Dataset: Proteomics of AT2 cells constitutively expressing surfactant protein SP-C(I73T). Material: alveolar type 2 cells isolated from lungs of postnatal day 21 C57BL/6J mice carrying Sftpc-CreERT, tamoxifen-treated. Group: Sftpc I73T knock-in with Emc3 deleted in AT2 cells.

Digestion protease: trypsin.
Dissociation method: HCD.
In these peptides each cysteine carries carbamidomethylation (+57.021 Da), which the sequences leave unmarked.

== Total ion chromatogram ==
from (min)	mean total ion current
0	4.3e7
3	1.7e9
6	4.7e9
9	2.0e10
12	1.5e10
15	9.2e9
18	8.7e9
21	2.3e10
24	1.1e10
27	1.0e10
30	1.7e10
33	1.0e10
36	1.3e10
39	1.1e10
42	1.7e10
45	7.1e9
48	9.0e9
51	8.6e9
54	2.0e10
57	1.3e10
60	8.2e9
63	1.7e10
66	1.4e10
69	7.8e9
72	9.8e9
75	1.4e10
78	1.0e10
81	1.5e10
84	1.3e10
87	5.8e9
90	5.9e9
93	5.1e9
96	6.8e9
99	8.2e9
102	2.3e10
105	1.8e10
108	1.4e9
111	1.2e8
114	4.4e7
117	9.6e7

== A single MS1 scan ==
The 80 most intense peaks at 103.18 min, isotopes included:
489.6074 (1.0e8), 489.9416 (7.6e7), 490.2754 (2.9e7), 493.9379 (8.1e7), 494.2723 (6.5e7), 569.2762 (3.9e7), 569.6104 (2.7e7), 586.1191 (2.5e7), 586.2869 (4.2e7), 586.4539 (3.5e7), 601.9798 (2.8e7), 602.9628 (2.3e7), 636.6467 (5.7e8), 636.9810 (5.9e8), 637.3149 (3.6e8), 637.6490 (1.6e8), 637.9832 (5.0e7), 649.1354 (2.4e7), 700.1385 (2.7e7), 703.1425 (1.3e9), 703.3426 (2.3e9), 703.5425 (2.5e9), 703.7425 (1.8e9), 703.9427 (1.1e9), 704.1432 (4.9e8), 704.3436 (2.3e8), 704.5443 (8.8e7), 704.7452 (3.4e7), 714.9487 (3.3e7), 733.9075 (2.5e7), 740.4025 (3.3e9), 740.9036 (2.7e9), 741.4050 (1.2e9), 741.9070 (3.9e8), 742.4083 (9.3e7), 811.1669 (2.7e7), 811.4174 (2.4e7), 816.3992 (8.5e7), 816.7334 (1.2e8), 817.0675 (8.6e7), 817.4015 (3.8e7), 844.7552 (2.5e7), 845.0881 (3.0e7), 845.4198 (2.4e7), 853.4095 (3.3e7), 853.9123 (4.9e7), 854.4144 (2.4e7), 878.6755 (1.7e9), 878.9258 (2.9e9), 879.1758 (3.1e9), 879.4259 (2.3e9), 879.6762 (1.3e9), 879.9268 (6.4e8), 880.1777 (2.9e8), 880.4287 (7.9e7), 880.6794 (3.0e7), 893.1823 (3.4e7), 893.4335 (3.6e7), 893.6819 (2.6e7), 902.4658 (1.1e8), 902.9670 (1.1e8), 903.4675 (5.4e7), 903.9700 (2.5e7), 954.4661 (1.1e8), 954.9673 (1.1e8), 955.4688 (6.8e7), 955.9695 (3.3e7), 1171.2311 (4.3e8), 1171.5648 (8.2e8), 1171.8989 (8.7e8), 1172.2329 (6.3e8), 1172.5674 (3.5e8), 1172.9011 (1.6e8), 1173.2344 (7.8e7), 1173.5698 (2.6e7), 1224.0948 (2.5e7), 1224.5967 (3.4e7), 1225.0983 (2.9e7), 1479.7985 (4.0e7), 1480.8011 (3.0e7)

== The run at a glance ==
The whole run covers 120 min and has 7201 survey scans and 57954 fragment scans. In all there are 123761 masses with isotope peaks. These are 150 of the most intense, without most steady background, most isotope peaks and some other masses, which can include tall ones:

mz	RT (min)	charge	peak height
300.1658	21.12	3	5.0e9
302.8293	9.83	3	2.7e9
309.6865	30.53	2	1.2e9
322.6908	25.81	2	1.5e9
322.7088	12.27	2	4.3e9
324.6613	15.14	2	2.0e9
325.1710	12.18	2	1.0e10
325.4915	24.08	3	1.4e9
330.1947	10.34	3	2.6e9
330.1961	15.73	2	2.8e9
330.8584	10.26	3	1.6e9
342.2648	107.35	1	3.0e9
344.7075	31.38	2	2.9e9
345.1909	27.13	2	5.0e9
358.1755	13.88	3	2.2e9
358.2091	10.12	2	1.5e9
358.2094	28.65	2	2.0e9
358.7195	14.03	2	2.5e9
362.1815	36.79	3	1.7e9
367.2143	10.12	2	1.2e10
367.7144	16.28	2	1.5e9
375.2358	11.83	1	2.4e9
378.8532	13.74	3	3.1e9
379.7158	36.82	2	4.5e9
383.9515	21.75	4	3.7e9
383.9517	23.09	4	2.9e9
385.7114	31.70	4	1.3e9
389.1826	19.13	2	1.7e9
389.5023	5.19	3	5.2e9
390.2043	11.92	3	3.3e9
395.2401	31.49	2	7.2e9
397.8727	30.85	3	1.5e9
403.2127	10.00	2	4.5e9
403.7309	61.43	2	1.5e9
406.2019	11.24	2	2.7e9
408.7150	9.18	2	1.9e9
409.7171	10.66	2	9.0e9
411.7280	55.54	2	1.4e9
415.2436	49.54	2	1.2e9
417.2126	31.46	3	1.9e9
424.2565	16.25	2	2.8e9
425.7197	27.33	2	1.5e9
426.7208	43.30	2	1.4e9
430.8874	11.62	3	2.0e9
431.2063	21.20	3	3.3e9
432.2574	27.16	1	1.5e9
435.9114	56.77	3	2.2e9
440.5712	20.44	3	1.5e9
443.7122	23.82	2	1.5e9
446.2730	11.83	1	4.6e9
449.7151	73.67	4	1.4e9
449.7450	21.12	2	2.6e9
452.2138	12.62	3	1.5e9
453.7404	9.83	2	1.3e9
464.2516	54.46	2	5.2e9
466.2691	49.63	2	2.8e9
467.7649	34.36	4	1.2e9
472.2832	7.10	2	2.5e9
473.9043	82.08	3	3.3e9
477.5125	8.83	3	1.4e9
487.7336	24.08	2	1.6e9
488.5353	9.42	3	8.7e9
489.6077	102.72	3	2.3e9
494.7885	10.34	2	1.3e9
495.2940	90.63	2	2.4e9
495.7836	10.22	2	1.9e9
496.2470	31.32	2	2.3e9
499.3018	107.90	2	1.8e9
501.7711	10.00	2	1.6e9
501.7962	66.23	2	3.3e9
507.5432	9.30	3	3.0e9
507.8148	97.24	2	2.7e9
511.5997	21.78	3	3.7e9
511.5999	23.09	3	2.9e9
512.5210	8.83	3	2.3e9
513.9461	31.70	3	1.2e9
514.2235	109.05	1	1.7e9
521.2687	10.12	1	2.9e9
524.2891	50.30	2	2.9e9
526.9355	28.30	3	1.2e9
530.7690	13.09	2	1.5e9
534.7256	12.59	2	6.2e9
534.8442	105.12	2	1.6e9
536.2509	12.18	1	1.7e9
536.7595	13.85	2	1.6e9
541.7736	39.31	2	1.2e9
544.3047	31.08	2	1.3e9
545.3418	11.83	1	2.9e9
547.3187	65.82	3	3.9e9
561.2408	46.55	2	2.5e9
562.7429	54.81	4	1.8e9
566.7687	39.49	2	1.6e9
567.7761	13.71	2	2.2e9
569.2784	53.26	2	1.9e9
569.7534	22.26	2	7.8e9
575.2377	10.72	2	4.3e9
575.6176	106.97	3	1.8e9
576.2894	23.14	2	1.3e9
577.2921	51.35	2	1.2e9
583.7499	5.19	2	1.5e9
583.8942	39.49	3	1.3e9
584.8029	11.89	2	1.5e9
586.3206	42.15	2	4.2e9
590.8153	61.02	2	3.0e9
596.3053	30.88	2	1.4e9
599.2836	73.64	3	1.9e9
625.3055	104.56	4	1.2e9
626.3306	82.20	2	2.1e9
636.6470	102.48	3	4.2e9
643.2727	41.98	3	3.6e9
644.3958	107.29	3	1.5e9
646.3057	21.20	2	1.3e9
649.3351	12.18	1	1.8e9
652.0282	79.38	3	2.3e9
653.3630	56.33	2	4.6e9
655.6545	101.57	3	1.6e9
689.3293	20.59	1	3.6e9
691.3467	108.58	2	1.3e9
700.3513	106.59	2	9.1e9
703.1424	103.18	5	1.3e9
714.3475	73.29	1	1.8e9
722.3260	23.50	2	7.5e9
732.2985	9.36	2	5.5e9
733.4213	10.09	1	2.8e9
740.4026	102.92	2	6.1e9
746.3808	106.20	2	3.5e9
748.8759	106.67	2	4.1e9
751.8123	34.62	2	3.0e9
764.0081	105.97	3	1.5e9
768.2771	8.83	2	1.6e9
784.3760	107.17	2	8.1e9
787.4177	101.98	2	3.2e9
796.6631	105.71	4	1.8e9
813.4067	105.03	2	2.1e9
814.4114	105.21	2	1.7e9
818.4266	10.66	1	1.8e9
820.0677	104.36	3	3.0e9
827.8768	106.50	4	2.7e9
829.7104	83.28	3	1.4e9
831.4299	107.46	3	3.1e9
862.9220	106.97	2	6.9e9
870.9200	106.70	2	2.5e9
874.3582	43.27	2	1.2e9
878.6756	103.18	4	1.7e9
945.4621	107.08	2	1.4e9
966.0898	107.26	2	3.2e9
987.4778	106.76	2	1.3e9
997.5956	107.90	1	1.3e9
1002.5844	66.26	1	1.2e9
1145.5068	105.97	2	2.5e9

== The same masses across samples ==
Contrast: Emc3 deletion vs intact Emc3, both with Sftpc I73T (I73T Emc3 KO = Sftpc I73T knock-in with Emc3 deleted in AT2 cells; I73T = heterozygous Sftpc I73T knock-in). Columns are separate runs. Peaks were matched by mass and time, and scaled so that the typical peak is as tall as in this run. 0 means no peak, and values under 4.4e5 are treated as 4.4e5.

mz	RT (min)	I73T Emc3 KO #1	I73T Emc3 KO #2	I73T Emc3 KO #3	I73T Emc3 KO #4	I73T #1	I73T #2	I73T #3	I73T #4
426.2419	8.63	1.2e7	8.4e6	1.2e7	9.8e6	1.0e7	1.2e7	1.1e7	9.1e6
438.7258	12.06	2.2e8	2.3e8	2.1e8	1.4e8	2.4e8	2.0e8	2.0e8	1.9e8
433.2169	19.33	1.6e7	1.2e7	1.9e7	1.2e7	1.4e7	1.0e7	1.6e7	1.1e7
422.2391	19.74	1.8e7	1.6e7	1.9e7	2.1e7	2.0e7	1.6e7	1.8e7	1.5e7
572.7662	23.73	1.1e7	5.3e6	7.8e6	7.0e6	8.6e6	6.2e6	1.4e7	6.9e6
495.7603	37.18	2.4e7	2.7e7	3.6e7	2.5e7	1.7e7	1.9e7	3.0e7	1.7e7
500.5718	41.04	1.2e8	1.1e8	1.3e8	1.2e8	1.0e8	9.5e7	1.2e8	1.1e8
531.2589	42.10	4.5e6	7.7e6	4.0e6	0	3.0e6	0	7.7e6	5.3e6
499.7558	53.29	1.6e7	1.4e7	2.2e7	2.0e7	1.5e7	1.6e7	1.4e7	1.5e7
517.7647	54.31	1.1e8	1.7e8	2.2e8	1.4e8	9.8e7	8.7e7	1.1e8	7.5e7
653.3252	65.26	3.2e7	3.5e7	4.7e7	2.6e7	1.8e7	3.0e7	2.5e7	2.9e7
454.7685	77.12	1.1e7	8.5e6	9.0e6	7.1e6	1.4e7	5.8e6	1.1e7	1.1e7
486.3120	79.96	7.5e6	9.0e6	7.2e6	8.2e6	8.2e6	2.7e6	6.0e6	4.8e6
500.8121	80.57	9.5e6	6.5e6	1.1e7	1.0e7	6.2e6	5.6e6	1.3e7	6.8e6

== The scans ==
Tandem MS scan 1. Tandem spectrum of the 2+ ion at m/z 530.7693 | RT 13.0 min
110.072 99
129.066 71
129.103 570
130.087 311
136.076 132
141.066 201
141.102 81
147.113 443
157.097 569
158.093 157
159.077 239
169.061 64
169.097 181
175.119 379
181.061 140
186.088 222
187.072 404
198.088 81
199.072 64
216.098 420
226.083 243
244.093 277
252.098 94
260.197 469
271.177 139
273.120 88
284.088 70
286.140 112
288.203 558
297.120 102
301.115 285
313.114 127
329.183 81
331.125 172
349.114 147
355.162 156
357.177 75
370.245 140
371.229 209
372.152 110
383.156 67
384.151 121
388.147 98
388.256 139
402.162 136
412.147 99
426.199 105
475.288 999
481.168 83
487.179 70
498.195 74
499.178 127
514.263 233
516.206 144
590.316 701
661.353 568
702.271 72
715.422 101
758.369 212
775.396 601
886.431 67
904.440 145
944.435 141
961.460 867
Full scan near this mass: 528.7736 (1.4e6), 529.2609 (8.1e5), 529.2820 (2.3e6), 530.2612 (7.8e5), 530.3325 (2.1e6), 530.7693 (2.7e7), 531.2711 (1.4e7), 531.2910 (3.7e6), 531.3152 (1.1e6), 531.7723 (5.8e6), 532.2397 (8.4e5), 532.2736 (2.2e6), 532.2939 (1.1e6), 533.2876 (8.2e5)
Candidate peptides:
1. VGENADSQIK (very high, 99%)
Marked peaks: a2 = 129.103 | y1-NH3 = 130.087 | y1 = 147.113 | b2 = 157.097 | NA-CO internal = 158.093 | GE-CO internal = 159.077 | GE-H2O internal = 169.061 | NA internal = 186.088 | GE internal = 187.072 | SQ-H2O internal = 198.088 | SQ internal = 216.098 | EN-H2O internal = 226.083 | EN internal = 244.093 | y2 = 260.197 | b3 = 286.140 | GEN internal = 301.115 | DSQ-H2O internal = 313.114 | SQI internal = 329.183 | DSQ internal = 331.125 | y3-H2O = 370.245 | y3-NH3 = 371.229 | GENA internal = 372.152 | b4-NH3 = 383.156 | NADS internal = 388.147 | y3 = 388.256 | ADSQ internal = 402.162 | y4 = 475.288 | y5 = 590.316 | y6 = 661.353 | y7-NH3 = 758.369 | y7 = 775.396 | y8-H2O = 886.431 | y8 = 904.440 | y9-NH3 = 944.435 | y9 = 961.460

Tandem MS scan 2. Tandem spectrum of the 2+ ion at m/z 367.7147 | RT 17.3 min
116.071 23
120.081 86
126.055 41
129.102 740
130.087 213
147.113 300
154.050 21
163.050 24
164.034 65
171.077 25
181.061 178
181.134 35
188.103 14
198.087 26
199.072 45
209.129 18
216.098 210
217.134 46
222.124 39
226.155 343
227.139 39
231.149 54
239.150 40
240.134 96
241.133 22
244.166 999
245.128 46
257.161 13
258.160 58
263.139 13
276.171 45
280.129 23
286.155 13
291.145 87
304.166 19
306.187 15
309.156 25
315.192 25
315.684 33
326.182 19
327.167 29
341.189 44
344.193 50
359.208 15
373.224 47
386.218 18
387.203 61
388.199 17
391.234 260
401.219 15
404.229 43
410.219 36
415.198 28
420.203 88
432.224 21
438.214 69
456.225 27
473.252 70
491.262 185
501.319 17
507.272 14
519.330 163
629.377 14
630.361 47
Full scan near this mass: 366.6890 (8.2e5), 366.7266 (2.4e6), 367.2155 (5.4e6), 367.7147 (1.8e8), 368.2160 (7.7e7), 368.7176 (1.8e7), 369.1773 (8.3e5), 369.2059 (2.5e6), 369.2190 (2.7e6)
Candidate peptides:
1. KASGFPK (low, 60%)
2. something else (low, 40%)
Marked peaks: immonium F = 120.081 | y1-H2O = 129.102 | y1-NH3 = 130.087 | y1 = 147.113 | ASG-H2O internal = 198.087 | ASG internal = 216.098 | FP-CO internal = 217.134 | y2-H2O = 226.155 | y2-NH3 = 227.139 | y2 = 244.166 | FP internal = 245.128 | b4-H2O = 326.182 | b4-NH3 = 327.167 | b4 = 344.193 | y3-H2O = 373.224 | y3 = 391.234 | b5-H2O = 473.252 | b5 = 491.262

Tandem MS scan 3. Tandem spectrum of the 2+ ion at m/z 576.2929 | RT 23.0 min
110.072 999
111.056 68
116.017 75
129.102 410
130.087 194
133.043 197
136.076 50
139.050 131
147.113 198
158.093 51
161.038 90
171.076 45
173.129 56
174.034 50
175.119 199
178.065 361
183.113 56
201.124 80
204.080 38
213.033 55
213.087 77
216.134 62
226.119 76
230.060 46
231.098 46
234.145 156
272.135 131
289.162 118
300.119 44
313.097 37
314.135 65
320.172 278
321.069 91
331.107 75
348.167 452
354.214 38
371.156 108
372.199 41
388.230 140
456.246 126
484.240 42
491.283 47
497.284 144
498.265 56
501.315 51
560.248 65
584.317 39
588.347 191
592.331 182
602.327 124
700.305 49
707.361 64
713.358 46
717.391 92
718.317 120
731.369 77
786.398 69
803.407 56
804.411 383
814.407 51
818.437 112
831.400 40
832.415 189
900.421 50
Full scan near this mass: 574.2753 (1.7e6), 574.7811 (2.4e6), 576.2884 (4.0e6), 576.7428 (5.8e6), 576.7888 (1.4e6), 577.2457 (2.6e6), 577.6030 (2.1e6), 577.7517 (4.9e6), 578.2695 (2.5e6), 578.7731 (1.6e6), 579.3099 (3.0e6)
Candidate peptides:
1. [-17.0265]-QVHPDTGISSK (very high, 99%)
Marked peaks: immonium H = 110.072 | y1-H2O = 129.102 | y1-NH3 = 130.087 | y1 = 147.113 | IS-CO internal = 173.129 | a2 = 183.113 | IS internal = 201.124 | PD internal = 213.087 | y2-H2O = 216.134 | y2 = 234.145 | PDT internal = 314.135 | a3 = 320.172 | b3 = 348.167 | PDTG internal = 371.156 | PDTGI internal = 484.240 | y5 = 491.283 | b5 = 560.248 | y6 = 592.331 | b7-H2O = 700.305 | y7 = 707.361 | b7 = 718.317 | y8-H2O = 786.398 | a8 = 803.407 | y8 = 804.411 | b8 = 831.400 | b9-H2O = 900.421

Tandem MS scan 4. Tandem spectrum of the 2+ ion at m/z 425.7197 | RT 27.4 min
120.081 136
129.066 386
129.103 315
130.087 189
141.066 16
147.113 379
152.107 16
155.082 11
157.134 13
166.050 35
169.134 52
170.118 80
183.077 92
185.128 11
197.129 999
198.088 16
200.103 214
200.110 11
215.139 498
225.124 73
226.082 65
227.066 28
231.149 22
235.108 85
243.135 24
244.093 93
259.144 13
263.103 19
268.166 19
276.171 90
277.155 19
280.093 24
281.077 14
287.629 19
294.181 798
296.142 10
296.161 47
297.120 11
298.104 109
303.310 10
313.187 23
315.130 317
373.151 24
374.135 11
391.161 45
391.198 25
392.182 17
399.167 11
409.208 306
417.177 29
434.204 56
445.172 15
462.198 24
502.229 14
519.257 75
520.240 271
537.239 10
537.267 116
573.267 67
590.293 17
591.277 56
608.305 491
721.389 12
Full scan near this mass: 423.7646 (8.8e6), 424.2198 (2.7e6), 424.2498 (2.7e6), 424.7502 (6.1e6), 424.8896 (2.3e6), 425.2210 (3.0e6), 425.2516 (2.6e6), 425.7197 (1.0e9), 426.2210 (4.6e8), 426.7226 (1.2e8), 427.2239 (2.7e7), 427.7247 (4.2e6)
Candidate peptides:
1. EIAQDFK (very high, 99%)
Marked peaks: immonium F = 120.081 | y1-H2O = 129.103 | y1-NH3 = 130.087 | y1 = 147.113 | IA-CO internal = 157.134 | IA internal = 185.128 | AQ internal = 200.103 | a2 = 215.139 | b2-H2O = 225.124 | DF-CO internal = 235.108 | b2 = 243.135 | QD internal = 244.093 | DF internal = 263.103 | y2-H2O = 276.171 | y2-NH3 = 277.155 | y2 = 294.181 | y5-NH3++ = 296.142 | b3-H2O = 296.161 | IAQ internal = 313.187 | AQD internal = 315.130 | QDF internal = 391.161 | y3-H2O = 391.198 | y3-NH3 = 392.182 | y3 = 409.208 | AQDF internal = 462.198 | y4-H2O = 519.257 | y4-NH3 = 520.240 | y4 = 537.267 | y5-H2O = 590.293 | y5-NH3 = 591.277 | y5 = 608.305 | y6 = 721.389

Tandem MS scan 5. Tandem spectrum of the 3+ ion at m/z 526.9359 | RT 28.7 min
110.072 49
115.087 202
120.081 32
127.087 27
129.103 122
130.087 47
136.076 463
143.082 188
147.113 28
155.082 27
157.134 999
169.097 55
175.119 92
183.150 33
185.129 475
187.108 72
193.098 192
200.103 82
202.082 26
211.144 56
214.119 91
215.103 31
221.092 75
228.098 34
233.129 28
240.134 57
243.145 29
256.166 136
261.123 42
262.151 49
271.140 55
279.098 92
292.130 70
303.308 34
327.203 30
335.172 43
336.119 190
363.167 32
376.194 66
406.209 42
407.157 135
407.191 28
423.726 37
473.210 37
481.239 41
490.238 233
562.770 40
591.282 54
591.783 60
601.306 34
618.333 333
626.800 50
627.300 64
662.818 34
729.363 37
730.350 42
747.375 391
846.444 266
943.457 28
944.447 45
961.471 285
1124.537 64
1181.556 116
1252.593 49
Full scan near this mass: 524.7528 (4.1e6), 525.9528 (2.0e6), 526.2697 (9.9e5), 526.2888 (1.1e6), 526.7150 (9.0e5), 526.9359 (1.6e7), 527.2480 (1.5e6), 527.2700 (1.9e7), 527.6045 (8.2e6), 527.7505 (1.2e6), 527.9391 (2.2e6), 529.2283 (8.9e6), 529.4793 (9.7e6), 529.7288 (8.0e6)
Candidate peptides:
1. ALAAAGYDVEKNNSR (very high, 99%)
Marked peaks: AA-CO internal = 115.087 | immonium Y = 136.076 | AA internal = 143.082 | a2 = 157.134 | y1 = 175.119 | b2 = 185.129 | DV-CO internal = 187.108 | GY-CO internal = 193.098 | AAG internal = 200.103 | NS internal = 202.082 | AAA internal = 214.119 | DV internal = 215.103 | GY internal = 221.092 | KN internal = 243.145 | b3 = 256.166 | y2 = 262.151 | AAAG internal = 271.140 | YD internal = 279.098 | AGY internal = 292.130 | b4 = 327.203 | GYD internal = 336.119 | AAGY internal = 363.167 | y3 = 376.194 | AGYD internal = 407.157 | y7++ = 423.726 | y4-NH3 = 473.210 | y8++ = 481.239 | y4 = 490.238 | y9++ = 562.770 | y10++ = 591.282 | y10++ iso1 = 591.783 | y5-NH3 = 601.306 | y11++ = 626.800 | y11++ iso1 = 627.300 | y6-H2O = 729.363 | y6-NH3 = 730.350 | y6 = 747.375 | y7 = 846.444 | b10-H2O = 943.457 | y8-NH3 = 944.447 | b10 = 961.471 | y9 = 1124.537 | y10 = 1181.556 | y11 = 1252.593

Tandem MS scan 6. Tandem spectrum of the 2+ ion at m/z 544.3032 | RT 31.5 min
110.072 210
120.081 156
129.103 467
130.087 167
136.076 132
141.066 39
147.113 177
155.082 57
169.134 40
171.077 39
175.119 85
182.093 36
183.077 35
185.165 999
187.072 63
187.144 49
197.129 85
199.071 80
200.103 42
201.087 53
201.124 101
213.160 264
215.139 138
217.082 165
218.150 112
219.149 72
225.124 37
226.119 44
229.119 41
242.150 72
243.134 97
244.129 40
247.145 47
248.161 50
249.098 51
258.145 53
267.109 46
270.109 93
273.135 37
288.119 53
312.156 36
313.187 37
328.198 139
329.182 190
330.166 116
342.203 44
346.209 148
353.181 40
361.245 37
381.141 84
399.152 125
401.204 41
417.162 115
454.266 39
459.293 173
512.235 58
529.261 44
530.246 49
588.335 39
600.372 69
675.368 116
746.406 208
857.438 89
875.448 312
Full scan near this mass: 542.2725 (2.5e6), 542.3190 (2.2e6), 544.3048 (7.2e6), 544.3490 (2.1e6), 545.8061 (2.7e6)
Candidate peptides:
1. VIEASEIQAK (very high, 99%)
Marked peaks: y1-H2O = 129.103 | y1-NH3 = 130.087 | y1 = 147.113 | EA-H2O internal = 183.077 | a2 = 185.165 | SE-H2O internal = 199.071 | QA internal = 200.103 | EA internal = 201.087 | y2-NH3 = 201.124 | b2 = 213.160 | IE-CO internal = 215.139 | SE internal = 217.082 | y2 = 218.150 | IE-H2O internal = 225.124 | IQ internal = 242.150 | IE internal = 243.134 | EAS-H2O internal = 270.109 | EAS internal = 288.119 | SEI-H2O internal = 312.156 | IQA internal = 313.187 | y3-H2O = 328.198 | y3-NH3 = 329.182 | SEI internal = 330.166 | b3 = 342.203 | y3 = 346.209 | IEAS internal = 401.204 | EASE internal = 417.162 | y4 = 459.293 | y5 = 588.335 | y6 = 675.368 | y7 = 746.406 | y8-H2O = 857.438 | y8 = 875.448

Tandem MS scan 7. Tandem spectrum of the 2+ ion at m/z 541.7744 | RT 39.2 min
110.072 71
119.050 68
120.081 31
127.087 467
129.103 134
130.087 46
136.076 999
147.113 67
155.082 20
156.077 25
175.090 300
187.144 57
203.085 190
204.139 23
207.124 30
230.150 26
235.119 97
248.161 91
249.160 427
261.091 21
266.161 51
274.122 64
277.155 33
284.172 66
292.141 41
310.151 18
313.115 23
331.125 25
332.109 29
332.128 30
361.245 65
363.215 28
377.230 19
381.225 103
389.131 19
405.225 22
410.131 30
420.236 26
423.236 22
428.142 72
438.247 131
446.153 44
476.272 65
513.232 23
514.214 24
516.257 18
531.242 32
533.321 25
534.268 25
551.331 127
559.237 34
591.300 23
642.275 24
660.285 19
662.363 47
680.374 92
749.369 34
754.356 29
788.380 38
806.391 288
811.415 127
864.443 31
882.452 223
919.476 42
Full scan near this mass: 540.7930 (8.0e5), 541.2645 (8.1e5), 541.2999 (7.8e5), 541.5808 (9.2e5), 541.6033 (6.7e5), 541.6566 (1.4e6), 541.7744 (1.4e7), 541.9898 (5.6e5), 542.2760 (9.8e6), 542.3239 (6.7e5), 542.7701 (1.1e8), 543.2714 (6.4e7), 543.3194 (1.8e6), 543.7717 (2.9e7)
Candidate peptides:
1. YLGGTDDLTK (very high, 99%)
Marked peaks: y1-H2O = 129.103 | y1-NH3 = 130.087 | immonium Y = 136.076 | y1 = 147.113 | y2-H2O = 230.150 | y2 = 248.161 | a2 = 249.160 | b2 = 277.155 | GGTD internal = 331.125 | TDD internal = 332.109 | y3 = 361.245 | GTDD internal = 389.131 | y4 = 476.272 | y5 = 591.300 | y7 = 749.369 | y8-H2O = 788.380 | y8 = 806.391 | y9 = 919.476

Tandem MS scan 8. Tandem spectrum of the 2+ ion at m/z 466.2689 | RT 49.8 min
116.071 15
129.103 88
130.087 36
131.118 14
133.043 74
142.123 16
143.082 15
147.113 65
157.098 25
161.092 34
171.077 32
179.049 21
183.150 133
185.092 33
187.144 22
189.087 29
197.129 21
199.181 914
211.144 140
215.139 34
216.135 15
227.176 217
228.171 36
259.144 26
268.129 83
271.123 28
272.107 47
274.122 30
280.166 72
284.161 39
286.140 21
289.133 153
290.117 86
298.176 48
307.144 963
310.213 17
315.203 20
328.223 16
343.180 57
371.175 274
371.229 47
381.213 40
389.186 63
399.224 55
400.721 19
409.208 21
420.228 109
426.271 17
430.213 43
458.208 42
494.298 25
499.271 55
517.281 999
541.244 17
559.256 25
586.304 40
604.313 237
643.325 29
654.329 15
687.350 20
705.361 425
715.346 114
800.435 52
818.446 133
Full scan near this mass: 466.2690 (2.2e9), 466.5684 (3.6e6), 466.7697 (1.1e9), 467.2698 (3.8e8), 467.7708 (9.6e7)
Candidate peptides:
1. ILTSPLCK (very high, 99%)
Marked peaks: y1-H2O = 129.103 | y1-NH3 = 130.087 | immonium C(cam) = 133.043 | y1 = 147.113 | SP-CO internal = 157.098 | TS-CO internal = 161.092 | TS-H2O internal = 171.077 | PL-CO internal = 183.150 | SP internal = 185.092 | LT-CO internal = 187.144 | TS internal = 189.087 | LT-H2O internal = 197.129 | a2 = 199.181 | PL internal = 211.144 | LT internal = 215.139 | b2 = 227.176 | y4++ = 259.144 | TSP-H2O internal = 268.129 | LC internal = 274.122 | SPL-H2O internal = 280.166 | TSP internal = 286.140 | y2-H2O = 289.133 | y2-NH3 = 290.117 | SPL internal = 298.176 | y2 = 307.144 | b3-H2O = 310.213 | b3 = 328.223 | PLC internal = 371.175 | LTSP internal = 399.224 | y7-H2O++ = 400.721 | y3 = 420.228 | SPLC internal = 458.208 | b5-H2O = 494.298 | y4-H2O = 499.271 | y4 = 517.281 | y5-H2O = 586.304 | y5 = 604.313 | y6-H2O = 687.350 | y6 = 705.361 | y7-H2O = 800.435 | y7 = 818.446

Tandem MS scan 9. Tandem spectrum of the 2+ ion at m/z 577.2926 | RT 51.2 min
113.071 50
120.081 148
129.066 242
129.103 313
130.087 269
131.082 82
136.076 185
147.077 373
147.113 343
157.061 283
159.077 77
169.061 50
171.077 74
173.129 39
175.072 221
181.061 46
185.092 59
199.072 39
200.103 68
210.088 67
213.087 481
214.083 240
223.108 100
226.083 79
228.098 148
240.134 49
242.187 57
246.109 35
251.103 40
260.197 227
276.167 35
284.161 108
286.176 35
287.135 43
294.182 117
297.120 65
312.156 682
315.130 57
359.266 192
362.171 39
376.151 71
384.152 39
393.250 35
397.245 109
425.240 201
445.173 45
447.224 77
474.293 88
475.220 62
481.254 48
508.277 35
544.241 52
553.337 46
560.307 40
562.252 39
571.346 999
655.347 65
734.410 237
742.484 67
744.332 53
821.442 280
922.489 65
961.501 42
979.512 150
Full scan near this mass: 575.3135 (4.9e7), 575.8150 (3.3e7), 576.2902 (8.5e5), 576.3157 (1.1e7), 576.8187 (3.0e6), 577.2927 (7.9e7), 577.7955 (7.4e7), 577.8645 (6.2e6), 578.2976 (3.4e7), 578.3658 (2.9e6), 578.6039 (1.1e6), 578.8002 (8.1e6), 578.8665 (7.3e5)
Candidate peptides:
1. SSGTSYPDVLK (very high, 99%)
Marked peaks: y1-H2O = 129.103 | y1-NH3 = 130.087 | GT-CO internal = 131.082 | immonium Y = 136.076 | a2 = 147.077 | y1 = 147.113 | b2-H2O = 157.061 | GT internal = 159.077 | b2 = 175.072 | PD-CO internal = 185.092 | PD internal = 213.087 | b3-H2O = 214.083 | SY-CO internal = 223.108 | SGT-H2O internal = 228.098 | y2-H2O = 242.187 | SGT internal = 246.109 | SY internal = 251.103 | y2 = 260.197 | y5++ = 286.176 | PDV internal = 312.156 | b4-H2O = 315.130 | y3 = 359.266 | YPD internal = 376.151 | PDVL internal = 425.240 | y4 = 474.293 | YPDV internal = 475.220 | y9-H2O++ = 481.254 | y5-H2O = 553.337 | y5 = 571.346 | y6 = 734.410 | y7 = 821.442 | y8 = 922.489 | y9-H2O = 961.501 | y9 = 979.512

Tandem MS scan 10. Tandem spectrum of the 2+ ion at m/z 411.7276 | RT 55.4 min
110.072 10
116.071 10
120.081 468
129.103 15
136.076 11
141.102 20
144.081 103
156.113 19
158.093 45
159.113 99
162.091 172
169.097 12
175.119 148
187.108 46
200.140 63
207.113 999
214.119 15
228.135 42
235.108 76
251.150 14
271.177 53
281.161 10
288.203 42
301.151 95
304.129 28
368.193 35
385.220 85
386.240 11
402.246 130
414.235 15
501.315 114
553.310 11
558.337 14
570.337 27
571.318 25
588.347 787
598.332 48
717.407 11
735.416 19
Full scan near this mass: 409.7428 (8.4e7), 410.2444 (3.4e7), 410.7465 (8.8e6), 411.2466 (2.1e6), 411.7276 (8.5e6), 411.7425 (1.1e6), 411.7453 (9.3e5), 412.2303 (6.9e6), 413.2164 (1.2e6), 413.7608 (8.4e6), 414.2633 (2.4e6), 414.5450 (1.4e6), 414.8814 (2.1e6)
Candidate peptides:
1. SFSVNLR (very high, 99%)
Marked peaks: immonium F = 120.081 | y1-NH3 = 158.093 | SV-CO internal = 159.113 | SV-H2O internal = 169.097 | y1 = 175.119 | SV internal = 187.108 | NL-CO internal = 200.140 | a2 = 207.113 | VN internal = 214.119 | NL internal = 228.135 | b2 = 235.108 | y2-NH3 = 271.177 | y2 = 288.203 | SVN internal = 301.151 | b3-H2O = 304.129 | y3-NH3 = 385.220 | y3 = 402.246 | SVNL internal = 414.235 | y4 = 501.315 | y5-H2O = 570.337 | y5-NH3 = 571.318 | y5 = 588.347 | y6-H2O = 717.407 | y6 = 735.416

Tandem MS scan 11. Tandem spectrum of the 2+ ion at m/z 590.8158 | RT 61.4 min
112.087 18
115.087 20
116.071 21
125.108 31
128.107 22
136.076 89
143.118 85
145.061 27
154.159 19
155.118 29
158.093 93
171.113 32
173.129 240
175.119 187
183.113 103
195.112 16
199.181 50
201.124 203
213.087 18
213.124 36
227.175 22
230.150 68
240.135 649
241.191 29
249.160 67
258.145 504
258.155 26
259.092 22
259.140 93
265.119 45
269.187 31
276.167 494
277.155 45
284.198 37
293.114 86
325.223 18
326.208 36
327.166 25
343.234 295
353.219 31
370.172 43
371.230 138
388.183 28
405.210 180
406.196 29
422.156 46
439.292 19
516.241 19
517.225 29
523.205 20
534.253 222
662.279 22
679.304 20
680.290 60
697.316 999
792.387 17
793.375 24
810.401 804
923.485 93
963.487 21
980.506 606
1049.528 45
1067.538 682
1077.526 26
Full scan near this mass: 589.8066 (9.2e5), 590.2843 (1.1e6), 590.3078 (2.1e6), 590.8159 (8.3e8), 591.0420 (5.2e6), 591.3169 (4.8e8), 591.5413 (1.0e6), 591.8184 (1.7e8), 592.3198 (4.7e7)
Candidate peptides:
1. ISGLIYEETR (very high, 99%)
Marked peaks: immonium R-NH3 = 112.087 | immonium Y = 136.076 | GL-CO internal = 143.118 | SG internal = 145.061 | y1-NH3 = 158.093 | GL internal = 171.113 | a2 = 173.129 | y1 = 175.119 | b2-H2O = 183.113 | LI-CO internal = 199.181 | b2 = 201.124 | LI internal = 227.175 | a3 = 230.150 | b3-H2O = 240.135 | IY-CO internal = 249.160 | b3 = 258.145 | y2-H2O = 258.155 | EE internal = 259.092 | y2-NH3 = 259.140 | YE-CO internal = 265.119 | y2 = 276.167 | IY internal = 277.155 | GLI internal = 284.198 | YE internal = 293.114 | a4 = 343.234 | b4-H2O = 353.219 | b4 = 371.230 | y3-NH3 = 388.183 | y3 = 405.210 | IYE internal = 406.196 | YEE internal = 422.156 | y4-H2O = 516.241 | y4-NH3 = 517.225 | YEET internal = 523.205 | y4 = 534.253 | y5-H2O = 679.304 | y5-NH3 = 680.290 | y5 = 697.316 | y6-H2O = 792.387 | y6-NH3 = 793.375 | y6 = 810.401 | y7 = 923.485 | y8-NH3 = 963.487 | y8 = 980.506 | y9-H2O = 1049.528 | y9 = 1067.538

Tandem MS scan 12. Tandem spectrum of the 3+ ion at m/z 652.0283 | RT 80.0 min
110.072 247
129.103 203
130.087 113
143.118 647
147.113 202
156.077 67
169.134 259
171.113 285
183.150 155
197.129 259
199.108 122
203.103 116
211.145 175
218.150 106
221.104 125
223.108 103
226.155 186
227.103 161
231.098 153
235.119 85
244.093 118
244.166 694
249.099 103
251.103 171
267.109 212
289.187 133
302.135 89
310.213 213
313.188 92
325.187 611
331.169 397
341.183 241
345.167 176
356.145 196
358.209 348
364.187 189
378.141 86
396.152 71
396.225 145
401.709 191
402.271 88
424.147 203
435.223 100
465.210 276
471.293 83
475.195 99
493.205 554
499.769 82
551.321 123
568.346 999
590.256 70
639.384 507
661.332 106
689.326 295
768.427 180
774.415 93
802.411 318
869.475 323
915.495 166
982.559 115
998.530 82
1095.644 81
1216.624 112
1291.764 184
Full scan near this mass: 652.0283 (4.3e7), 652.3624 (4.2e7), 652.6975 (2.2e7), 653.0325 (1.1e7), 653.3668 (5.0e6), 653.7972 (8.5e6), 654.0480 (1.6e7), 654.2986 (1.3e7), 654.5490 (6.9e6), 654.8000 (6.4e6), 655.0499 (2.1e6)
Candidate peptides:
1. VAPEEHPVLLTEAPLNPK (high, 90%)
2. VAPDEHPILLTEAPLNPK (very low, 5%)
Marked peaks for the leading candidate: immonium H = 110.072 | y1-H2O = 129.103 | y1-NH3 = 130.087 | a2 = 143.118 | y1 = 147.113 | b2 = 171.113 | y2-H2O = 226.155 | y2 = 244.166 | TEA internal = 302.135 | PVL internal = 310.213 | PLN internal = 325.187 | y3-NH3 = 341.183 | PEE internal = 356.145 | y3 = 358.209 | EEH-H2O internal = 378.141 | EEH internal = 396.152 | APLN internal = 396.225 | y4 = 471.293 | PEEH internal = 493.205 | y5-NH3 = 551.321 | y5 = 568.346 | PEEHP internal = 590.256 | y6 = 639.384 | PEEHPV internal = 689.326 | y7 = 768.427 | y8 = 869.475 | y9 = 982.559 | y10 = 1095.644 | y12 = 1291.764

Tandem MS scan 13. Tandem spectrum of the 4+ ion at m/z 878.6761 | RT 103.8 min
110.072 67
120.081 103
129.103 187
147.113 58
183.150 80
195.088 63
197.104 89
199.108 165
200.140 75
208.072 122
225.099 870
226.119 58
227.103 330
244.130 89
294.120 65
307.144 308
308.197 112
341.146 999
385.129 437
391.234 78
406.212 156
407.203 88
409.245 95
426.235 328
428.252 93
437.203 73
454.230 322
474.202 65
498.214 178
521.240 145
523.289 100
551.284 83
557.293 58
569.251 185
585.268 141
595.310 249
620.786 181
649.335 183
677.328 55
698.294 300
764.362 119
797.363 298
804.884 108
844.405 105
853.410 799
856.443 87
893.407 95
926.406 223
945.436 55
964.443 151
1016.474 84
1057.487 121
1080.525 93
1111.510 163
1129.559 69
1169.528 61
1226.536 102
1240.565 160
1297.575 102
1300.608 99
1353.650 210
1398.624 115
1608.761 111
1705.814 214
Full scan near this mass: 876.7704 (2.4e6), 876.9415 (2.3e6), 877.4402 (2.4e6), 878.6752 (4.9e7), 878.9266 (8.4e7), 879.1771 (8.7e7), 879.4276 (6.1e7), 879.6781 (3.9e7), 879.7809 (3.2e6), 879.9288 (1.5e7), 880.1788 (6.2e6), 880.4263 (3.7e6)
Candidate peptides:
1. SHCIAEVEKDAIPENLPPLTADFAEDKDVCK (very high, 99%)
Marked peaks: immonium H = 110.072 | immonium F = 120.081 | y1-H2O = 129.103 | y1 = 147.113 | a2 = 197.104 | PE-CO internal = 199.108 | b2 = 225.099 | PE internal = 227.103 | KD internal = 244.130 | y2 = 307.144 | LPP internal = 308.197 | PEN internal = 341.146 | b3 = 385.129 | y3 = 406.212 | PPLT internal = 409.245 | KDAI internal = 428.252 | IPEN internal = 454.230 | CIAE internal = 474.202 | b4 = 498.214 | y4 = 521.240 | PENLP internal = 551.284 | b5 = 569.251 | b10++ = 585.268 | PPLTAD internal = 595.310 | b11++ = 620.786 | y5 = 649.335 | b12++ = 677.328 | b6 = 698.294 | y6 = 764.362 | b7 = 797.363 | y14++ = 804.884 | y15-H2O++ = 844.405 | y15++ = 853.410 | y7 = 893.407 | b8 = 926.406 | y8 = 964.443 | y9 = 1111.510 | b10 = 1169.528 | y10 = 1226.536 | b11 = 1240.565 | y11 = 1297.575 | b12 = 1353.650 | y12 = 1398.624 | y14 = 1608.761 | y15 = 1705.814

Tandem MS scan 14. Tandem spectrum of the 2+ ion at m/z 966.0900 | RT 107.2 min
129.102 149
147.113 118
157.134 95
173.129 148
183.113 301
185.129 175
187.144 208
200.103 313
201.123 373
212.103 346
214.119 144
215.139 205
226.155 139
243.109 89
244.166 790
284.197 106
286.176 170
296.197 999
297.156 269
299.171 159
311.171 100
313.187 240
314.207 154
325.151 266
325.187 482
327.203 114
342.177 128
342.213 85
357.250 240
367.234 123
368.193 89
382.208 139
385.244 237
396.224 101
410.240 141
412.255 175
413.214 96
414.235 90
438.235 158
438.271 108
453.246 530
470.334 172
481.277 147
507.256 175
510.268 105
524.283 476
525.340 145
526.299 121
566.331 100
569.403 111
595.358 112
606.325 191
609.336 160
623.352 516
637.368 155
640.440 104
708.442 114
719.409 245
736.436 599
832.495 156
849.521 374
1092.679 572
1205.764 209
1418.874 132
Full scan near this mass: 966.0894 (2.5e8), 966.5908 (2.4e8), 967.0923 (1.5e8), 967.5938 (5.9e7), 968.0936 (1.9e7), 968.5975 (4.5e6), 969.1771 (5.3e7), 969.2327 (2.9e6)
Candidate peptides:
1. VTIAQGGVLPNIQAVLLPK (very high, 99%)
Marked peaks: y1-H2O = 129.102 | y1 = 147.113 | a2 = 173.129 | b2-H2O = 183.113 | b2 = 201.123 | GGV internal = 214.119 | y2-H2O = 226.155 | QGG internal = 243.109 | y2 = 244.166 | AVL internal = 284.197 | TIA internal = 286.176 | b3-H2O = 296.197 | QAV internal = 299.171 | IAQ internal = 313.187 | b3 = 314.207 | LPN internal = 325.187 | GGVL internal = 327.203 | QGGV internal = 342.177 | y3 = 357.250 | b4-H2O = 367.234 | b4 = 385.244 | IQAV internal = 412.255 | TIAQ internal = 414.235 | LPNI internal = 438.271 | PNIQ internal = 453.246 | y4 = 470.334 | PNIQA internal = 524.283 | y5 = 569.403 | b7-H2O = 609.336 | PNIQAV internal = 623.352 | y6 = 640.440 | y10 = 1092.679 | y11 = 1205.764 | y14 = 1418.874

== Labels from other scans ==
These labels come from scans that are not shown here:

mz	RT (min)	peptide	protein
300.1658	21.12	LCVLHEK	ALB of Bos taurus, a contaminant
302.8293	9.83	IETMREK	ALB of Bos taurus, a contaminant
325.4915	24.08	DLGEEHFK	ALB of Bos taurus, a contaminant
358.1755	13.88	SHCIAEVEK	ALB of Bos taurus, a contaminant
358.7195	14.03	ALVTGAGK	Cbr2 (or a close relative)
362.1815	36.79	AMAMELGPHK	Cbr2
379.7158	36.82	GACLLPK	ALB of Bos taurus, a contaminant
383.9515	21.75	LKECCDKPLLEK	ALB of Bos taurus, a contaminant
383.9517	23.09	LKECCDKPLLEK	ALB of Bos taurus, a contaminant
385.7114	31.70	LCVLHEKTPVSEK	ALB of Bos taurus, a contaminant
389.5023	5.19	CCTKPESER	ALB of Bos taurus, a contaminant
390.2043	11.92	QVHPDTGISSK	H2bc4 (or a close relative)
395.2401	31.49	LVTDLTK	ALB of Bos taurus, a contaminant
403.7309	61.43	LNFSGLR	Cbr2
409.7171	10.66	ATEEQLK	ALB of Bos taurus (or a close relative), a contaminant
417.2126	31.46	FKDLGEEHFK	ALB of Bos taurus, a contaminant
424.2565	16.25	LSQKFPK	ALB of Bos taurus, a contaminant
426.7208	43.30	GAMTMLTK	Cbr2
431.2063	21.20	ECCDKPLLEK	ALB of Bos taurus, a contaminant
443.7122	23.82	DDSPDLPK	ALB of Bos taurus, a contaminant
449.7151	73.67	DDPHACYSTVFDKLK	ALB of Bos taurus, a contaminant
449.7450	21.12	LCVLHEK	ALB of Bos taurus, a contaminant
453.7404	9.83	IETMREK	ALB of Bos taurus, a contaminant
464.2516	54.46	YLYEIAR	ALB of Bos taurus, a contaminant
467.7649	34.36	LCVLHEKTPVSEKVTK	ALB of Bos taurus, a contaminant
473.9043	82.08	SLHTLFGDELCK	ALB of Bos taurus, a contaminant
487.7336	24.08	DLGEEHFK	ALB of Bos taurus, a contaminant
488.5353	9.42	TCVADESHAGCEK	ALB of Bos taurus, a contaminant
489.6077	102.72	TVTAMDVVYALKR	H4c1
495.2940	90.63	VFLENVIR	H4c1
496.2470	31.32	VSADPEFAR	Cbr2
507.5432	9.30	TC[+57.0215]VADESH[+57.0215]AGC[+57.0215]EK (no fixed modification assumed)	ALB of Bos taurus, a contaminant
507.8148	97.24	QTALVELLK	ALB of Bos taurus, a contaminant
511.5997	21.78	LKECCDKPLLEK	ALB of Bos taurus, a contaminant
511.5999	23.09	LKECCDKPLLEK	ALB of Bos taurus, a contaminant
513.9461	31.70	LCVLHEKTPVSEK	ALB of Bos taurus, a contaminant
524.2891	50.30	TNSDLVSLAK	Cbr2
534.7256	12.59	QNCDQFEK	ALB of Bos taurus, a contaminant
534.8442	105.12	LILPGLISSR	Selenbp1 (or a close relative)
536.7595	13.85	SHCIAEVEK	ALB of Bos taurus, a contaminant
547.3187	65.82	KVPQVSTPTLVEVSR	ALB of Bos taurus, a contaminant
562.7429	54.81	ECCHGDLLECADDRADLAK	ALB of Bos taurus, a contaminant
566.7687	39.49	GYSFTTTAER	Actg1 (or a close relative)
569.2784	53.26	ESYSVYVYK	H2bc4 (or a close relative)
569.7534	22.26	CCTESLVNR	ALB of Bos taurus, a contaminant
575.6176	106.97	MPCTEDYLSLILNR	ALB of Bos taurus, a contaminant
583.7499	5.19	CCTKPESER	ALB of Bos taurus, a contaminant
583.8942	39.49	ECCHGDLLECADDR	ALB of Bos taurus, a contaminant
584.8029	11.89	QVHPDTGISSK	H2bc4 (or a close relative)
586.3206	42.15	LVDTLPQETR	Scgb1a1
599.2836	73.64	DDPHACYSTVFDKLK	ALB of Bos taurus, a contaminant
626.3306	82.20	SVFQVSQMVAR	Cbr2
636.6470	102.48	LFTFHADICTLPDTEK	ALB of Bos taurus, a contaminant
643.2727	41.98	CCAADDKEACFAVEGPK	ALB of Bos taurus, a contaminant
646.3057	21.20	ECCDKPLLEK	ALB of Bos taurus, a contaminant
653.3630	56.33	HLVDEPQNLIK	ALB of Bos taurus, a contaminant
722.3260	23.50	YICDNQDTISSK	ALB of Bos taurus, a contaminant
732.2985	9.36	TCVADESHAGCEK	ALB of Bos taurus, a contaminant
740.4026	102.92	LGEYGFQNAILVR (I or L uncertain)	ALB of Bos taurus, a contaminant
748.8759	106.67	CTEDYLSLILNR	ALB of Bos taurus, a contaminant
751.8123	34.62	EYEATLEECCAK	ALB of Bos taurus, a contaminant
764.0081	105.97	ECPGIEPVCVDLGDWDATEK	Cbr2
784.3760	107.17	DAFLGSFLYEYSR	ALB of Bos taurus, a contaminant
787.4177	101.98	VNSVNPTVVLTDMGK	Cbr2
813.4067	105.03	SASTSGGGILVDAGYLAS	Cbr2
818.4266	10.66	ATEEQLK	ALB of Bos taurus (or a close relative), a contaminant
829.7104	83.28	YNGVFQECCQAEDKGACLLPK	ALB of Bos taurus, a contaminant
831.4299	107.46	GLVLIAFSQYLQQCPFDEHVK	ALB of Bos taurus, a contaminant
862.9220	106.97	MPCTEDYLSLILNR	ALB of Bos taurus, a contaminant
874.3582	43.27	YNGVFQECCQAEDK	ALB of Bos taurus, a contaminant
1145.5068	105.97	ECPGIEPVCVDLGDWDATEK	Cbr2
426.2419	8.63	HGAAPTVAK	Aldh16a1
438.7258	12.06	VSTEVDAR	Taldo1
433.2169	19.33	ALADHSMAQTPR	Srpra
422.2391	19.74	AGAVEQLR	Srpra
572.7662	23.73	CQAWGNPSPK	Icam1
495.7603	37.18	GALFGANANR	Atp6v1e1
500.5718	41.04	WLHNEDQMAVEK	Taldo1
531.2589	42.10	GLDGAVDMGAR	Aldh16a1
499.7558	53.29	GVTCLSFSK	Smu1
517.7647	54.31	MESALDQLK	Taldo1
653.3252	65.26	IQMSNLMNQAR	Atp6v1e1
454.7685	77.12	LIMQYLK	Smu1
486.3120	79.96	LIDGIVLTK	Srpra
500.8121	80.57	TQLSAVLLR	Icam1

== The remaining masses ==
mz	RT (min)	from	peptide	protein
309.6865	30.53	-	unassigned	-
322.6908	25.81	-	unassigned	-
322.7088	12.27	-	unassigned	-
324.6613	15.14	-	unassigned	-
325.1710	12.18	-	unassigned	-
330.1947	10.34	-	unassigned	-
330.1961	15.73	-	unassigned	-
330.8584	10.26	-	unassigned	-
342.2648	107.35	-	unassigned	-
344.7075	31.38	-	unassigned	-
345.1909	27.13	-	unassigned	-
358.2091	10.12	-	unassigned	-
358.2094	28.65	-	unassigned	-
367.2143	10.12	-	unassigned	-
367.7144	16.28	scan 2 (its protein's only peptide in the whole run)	KASGFPK (uncertain)	Alox5, if the peptide is right (rests on one peptide)
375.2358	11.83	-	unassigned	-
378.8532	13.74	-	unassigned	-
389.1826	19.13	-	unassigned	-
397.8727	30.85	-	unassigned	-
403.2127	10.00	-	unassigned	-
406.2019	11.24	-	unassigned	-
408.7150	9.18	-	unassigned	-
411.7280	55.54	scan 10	SFSVNLR	Cbr2
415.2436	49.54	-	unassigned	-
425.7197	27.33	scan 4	EIAQDFK	H3c1 (or a close relative)
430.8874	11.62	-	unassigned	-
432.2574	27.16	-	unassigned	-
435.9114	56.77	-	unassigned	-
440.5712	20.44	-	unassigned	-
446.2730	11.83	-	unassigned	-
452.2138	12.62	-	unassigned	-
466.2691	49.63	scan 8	ILTSPLCK	Scgb1a1
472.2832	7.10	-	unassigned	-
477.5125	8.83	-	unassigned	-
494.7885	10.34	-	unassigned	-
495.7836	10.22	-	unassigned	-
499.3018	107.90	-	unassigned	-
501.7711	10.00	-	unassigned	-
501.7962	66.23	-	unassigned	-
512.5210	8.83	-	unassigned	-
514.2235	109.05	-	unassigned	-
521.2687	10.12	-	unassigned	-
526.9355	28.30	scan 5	ALAAAGYDVEKNNSR	H1-4 (or a close relative)
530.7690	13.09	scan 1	VGENADSQIK	H1-0
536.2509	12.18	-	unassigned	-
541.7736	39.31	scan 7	YLGGTDDLTK	Ces1d
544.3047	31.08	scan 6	VIEASEIQAK	Selenbp1 (or a close relative)
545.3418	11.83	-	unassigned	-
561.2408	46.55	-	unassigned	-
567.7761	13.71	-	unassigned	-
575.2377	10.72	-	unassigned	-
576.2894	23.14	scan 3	[-17.0265]-QVHPDTGISSK	H2bc4 (or a close relative)
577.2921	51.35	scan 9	SSGTSYPDVLK	PRSS1 of Bos taurus, a contaminant
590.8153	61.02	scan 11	ISGLIYEETR	H4c1
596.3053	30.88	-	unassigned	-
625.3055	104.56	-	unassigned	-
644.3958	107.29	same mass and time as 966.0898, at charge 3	VTIAQGGVLPNIQAVLLPK	H2aj (or a close relative)
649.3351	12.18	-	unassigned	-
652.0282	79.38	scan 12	VAPEEHPVLLTEAPLNPK	Actg1 (or a close relative)
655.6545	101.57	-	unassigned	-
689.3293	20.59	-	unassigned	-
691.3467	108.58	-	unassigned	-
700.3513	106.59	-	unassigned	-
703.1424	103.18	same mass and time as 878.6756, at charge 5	SHCIAEVEKDAIPENLPPLTADFAEDKDVCK	ALB of Bos taurus, a contaminant
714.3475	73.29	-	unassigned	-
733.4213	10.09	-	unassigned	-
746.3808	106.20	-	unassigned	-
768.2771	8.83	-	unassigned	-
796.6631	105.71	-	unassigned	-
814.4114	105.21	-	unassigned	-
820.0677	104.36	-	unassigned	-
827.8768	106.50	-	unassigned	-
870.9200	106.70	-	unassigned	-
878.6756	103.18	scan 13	SHCIAEVEKDAIPENLPPLTADFAEDKDVCK	ALB of Bos taurus, a contaminant
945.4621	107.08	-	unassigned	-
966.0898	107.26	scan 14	VTIAQGGVLPNIQAVLLPK	H2aj (or a close relative)
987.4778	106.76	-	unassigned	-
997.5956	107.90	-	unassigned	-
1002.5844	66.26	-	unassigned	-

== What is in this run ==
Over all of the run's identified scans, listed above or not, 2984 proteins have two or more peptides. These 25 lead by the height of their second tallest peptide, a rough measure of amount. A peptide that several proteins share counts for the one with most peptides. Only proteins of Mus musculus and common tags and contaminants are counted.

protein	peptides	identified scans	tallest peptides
Albumin (ALB, P02769, Bos taurus), a common contaminant	259	1876	9.0e9 8.1e9 7.8e9
Histone H2B type 1-C/E/G (H2bc4, Q6ZWY9) (or a close relative)	18	104	5.6e9 3.5e9 2.6e9
Histone H4 (H4c1, P62806)	33	126	3.0e9 3.0e9 2.4e9
Histone H2A.J (H2aj, Q8R1M2) (or a close relative)	19	66	3.2e9 3.0e9 1.0e9
Carbonyl reductase [NADPH] 2 (Cbr2, P08074)	55	239	3.2e9 2.9e9 2.5e9
Uteroglobin (Scgb1a1, Q06318)	7	19	4.2e9 2.8e9 5.7e8
Histone H3.1 (H3c1, P68433)	17	55	2.5e9 2.1e9 1.9e9
Actin, cytoplasmic 2 (Actg1, P63260)	56	154	2.3e9 2.0e9 1.6e9
Methanethiol oxidase (Selenbp1, P17563)	39	93	1.6e9 1.3e9 8.3e8
Histone H1.4 (H1-4, P43274)	28	48	1.2e9 9.3e8 4.8e8
Histone H1.0 (H1-0, P10922)	10	21	1.5e9 8.7e8 2.6e8
SEC14-like 3 (S. cerevisiae) (Sec14l3, Q5SQ27)	30	57	8.7e8 7.8e8 4.4e8
Elongation factor 1-alpha 1 (Eef1a1, P10126)	35	73	9.5e8 7.6e8 5.4e8
Serine protease 1 (PRSS1, P00760, Bos taurus), a common contaminant	18	51	1.2e9 7.2e8 7.1e8
Carboxylesterase 1D (Ces1d, Q8VCT4)	36	54	1.2e9 6.7e8 4.9e8
Aldehyde dehydrogenase 1A1 (Aldh1a1, P24549)	45	80	8.8e8 6.2e8 5.7e8
Catalase (Cat, P24270)	41	62	7.7e8 6.2e8 3.1e8
Peroxiredoxin-6 (Prdx6, O08709)	26	42	7.2e8 6.2e8 4.2e8
Glutathione S-transferase Mu 2 (Gstm2, P15626)	24	38	6.6e8 6.0e8 2.3e8
Protein S100-A11 (S100a11, P50543)	6	7	6.0e8 6.0e8 3.8e8
ATP synthase F(1) complex catalytic subunit beta, mitochondrial (Atp5f1b, P56480)	31	50	8.9e8 5.5e8 4.8e8
Keratin, type II cytoskeletal 1 (KRT1, P04264, Homo sapiens), a common contaminant	37	47	7.2e8 5.5e8 4.1e8
14-3-3 protein theta (Ywhaq, P68254)	15	23	5.5e8 5.3e8 1.2e8
Pulmonary surfactant-associated protein B (Sftpb, P50405)	21	32	7.4e8 5.2e8 4.3e8
ADP/ATP translocase 2 (Slc25a5, P51881)	28	44	5.7e8 5.1e8 4.2e8

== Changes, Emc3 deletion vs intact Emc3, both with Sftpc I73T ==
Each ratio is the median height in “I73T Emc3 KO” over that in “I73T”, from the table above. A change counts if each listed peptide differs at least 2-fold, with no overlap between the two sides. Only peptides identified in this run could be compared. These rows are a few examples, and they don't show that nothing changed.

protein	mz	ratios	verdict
V-type proton ATPase subunit E 1 (Atp6v1e1, P50518)	653.3252, 495.7603	1.2, 1.4	not clearly different
Intercellular adhesion molecule 1 (Icam1, P13597)	572.7662, 500.8121	0.95, 1.5	not clearly different
Transaldolase (Taldo1, Q93092)	438.7258, 500.5718, 517.7647	1.1, 1.1, 1.7	not clearly different
Signal recognition particle receptor subunit alpha (Srpra, Q9DBG7)	422.2391, 433.2169, 486.3120	1.1, 1.1, 1.45	not clearly different
Aldehyde dehydrogenase family 16 member A1 (Aldh16a1, Q571I9)	426.2419, 531.2589	1, 1	not clearly different
WD40 repeat-containing protein SMU1 (Smu1, Q3UKJ7)	499.7558, 454.7685	1.2, 0.8	not clearly different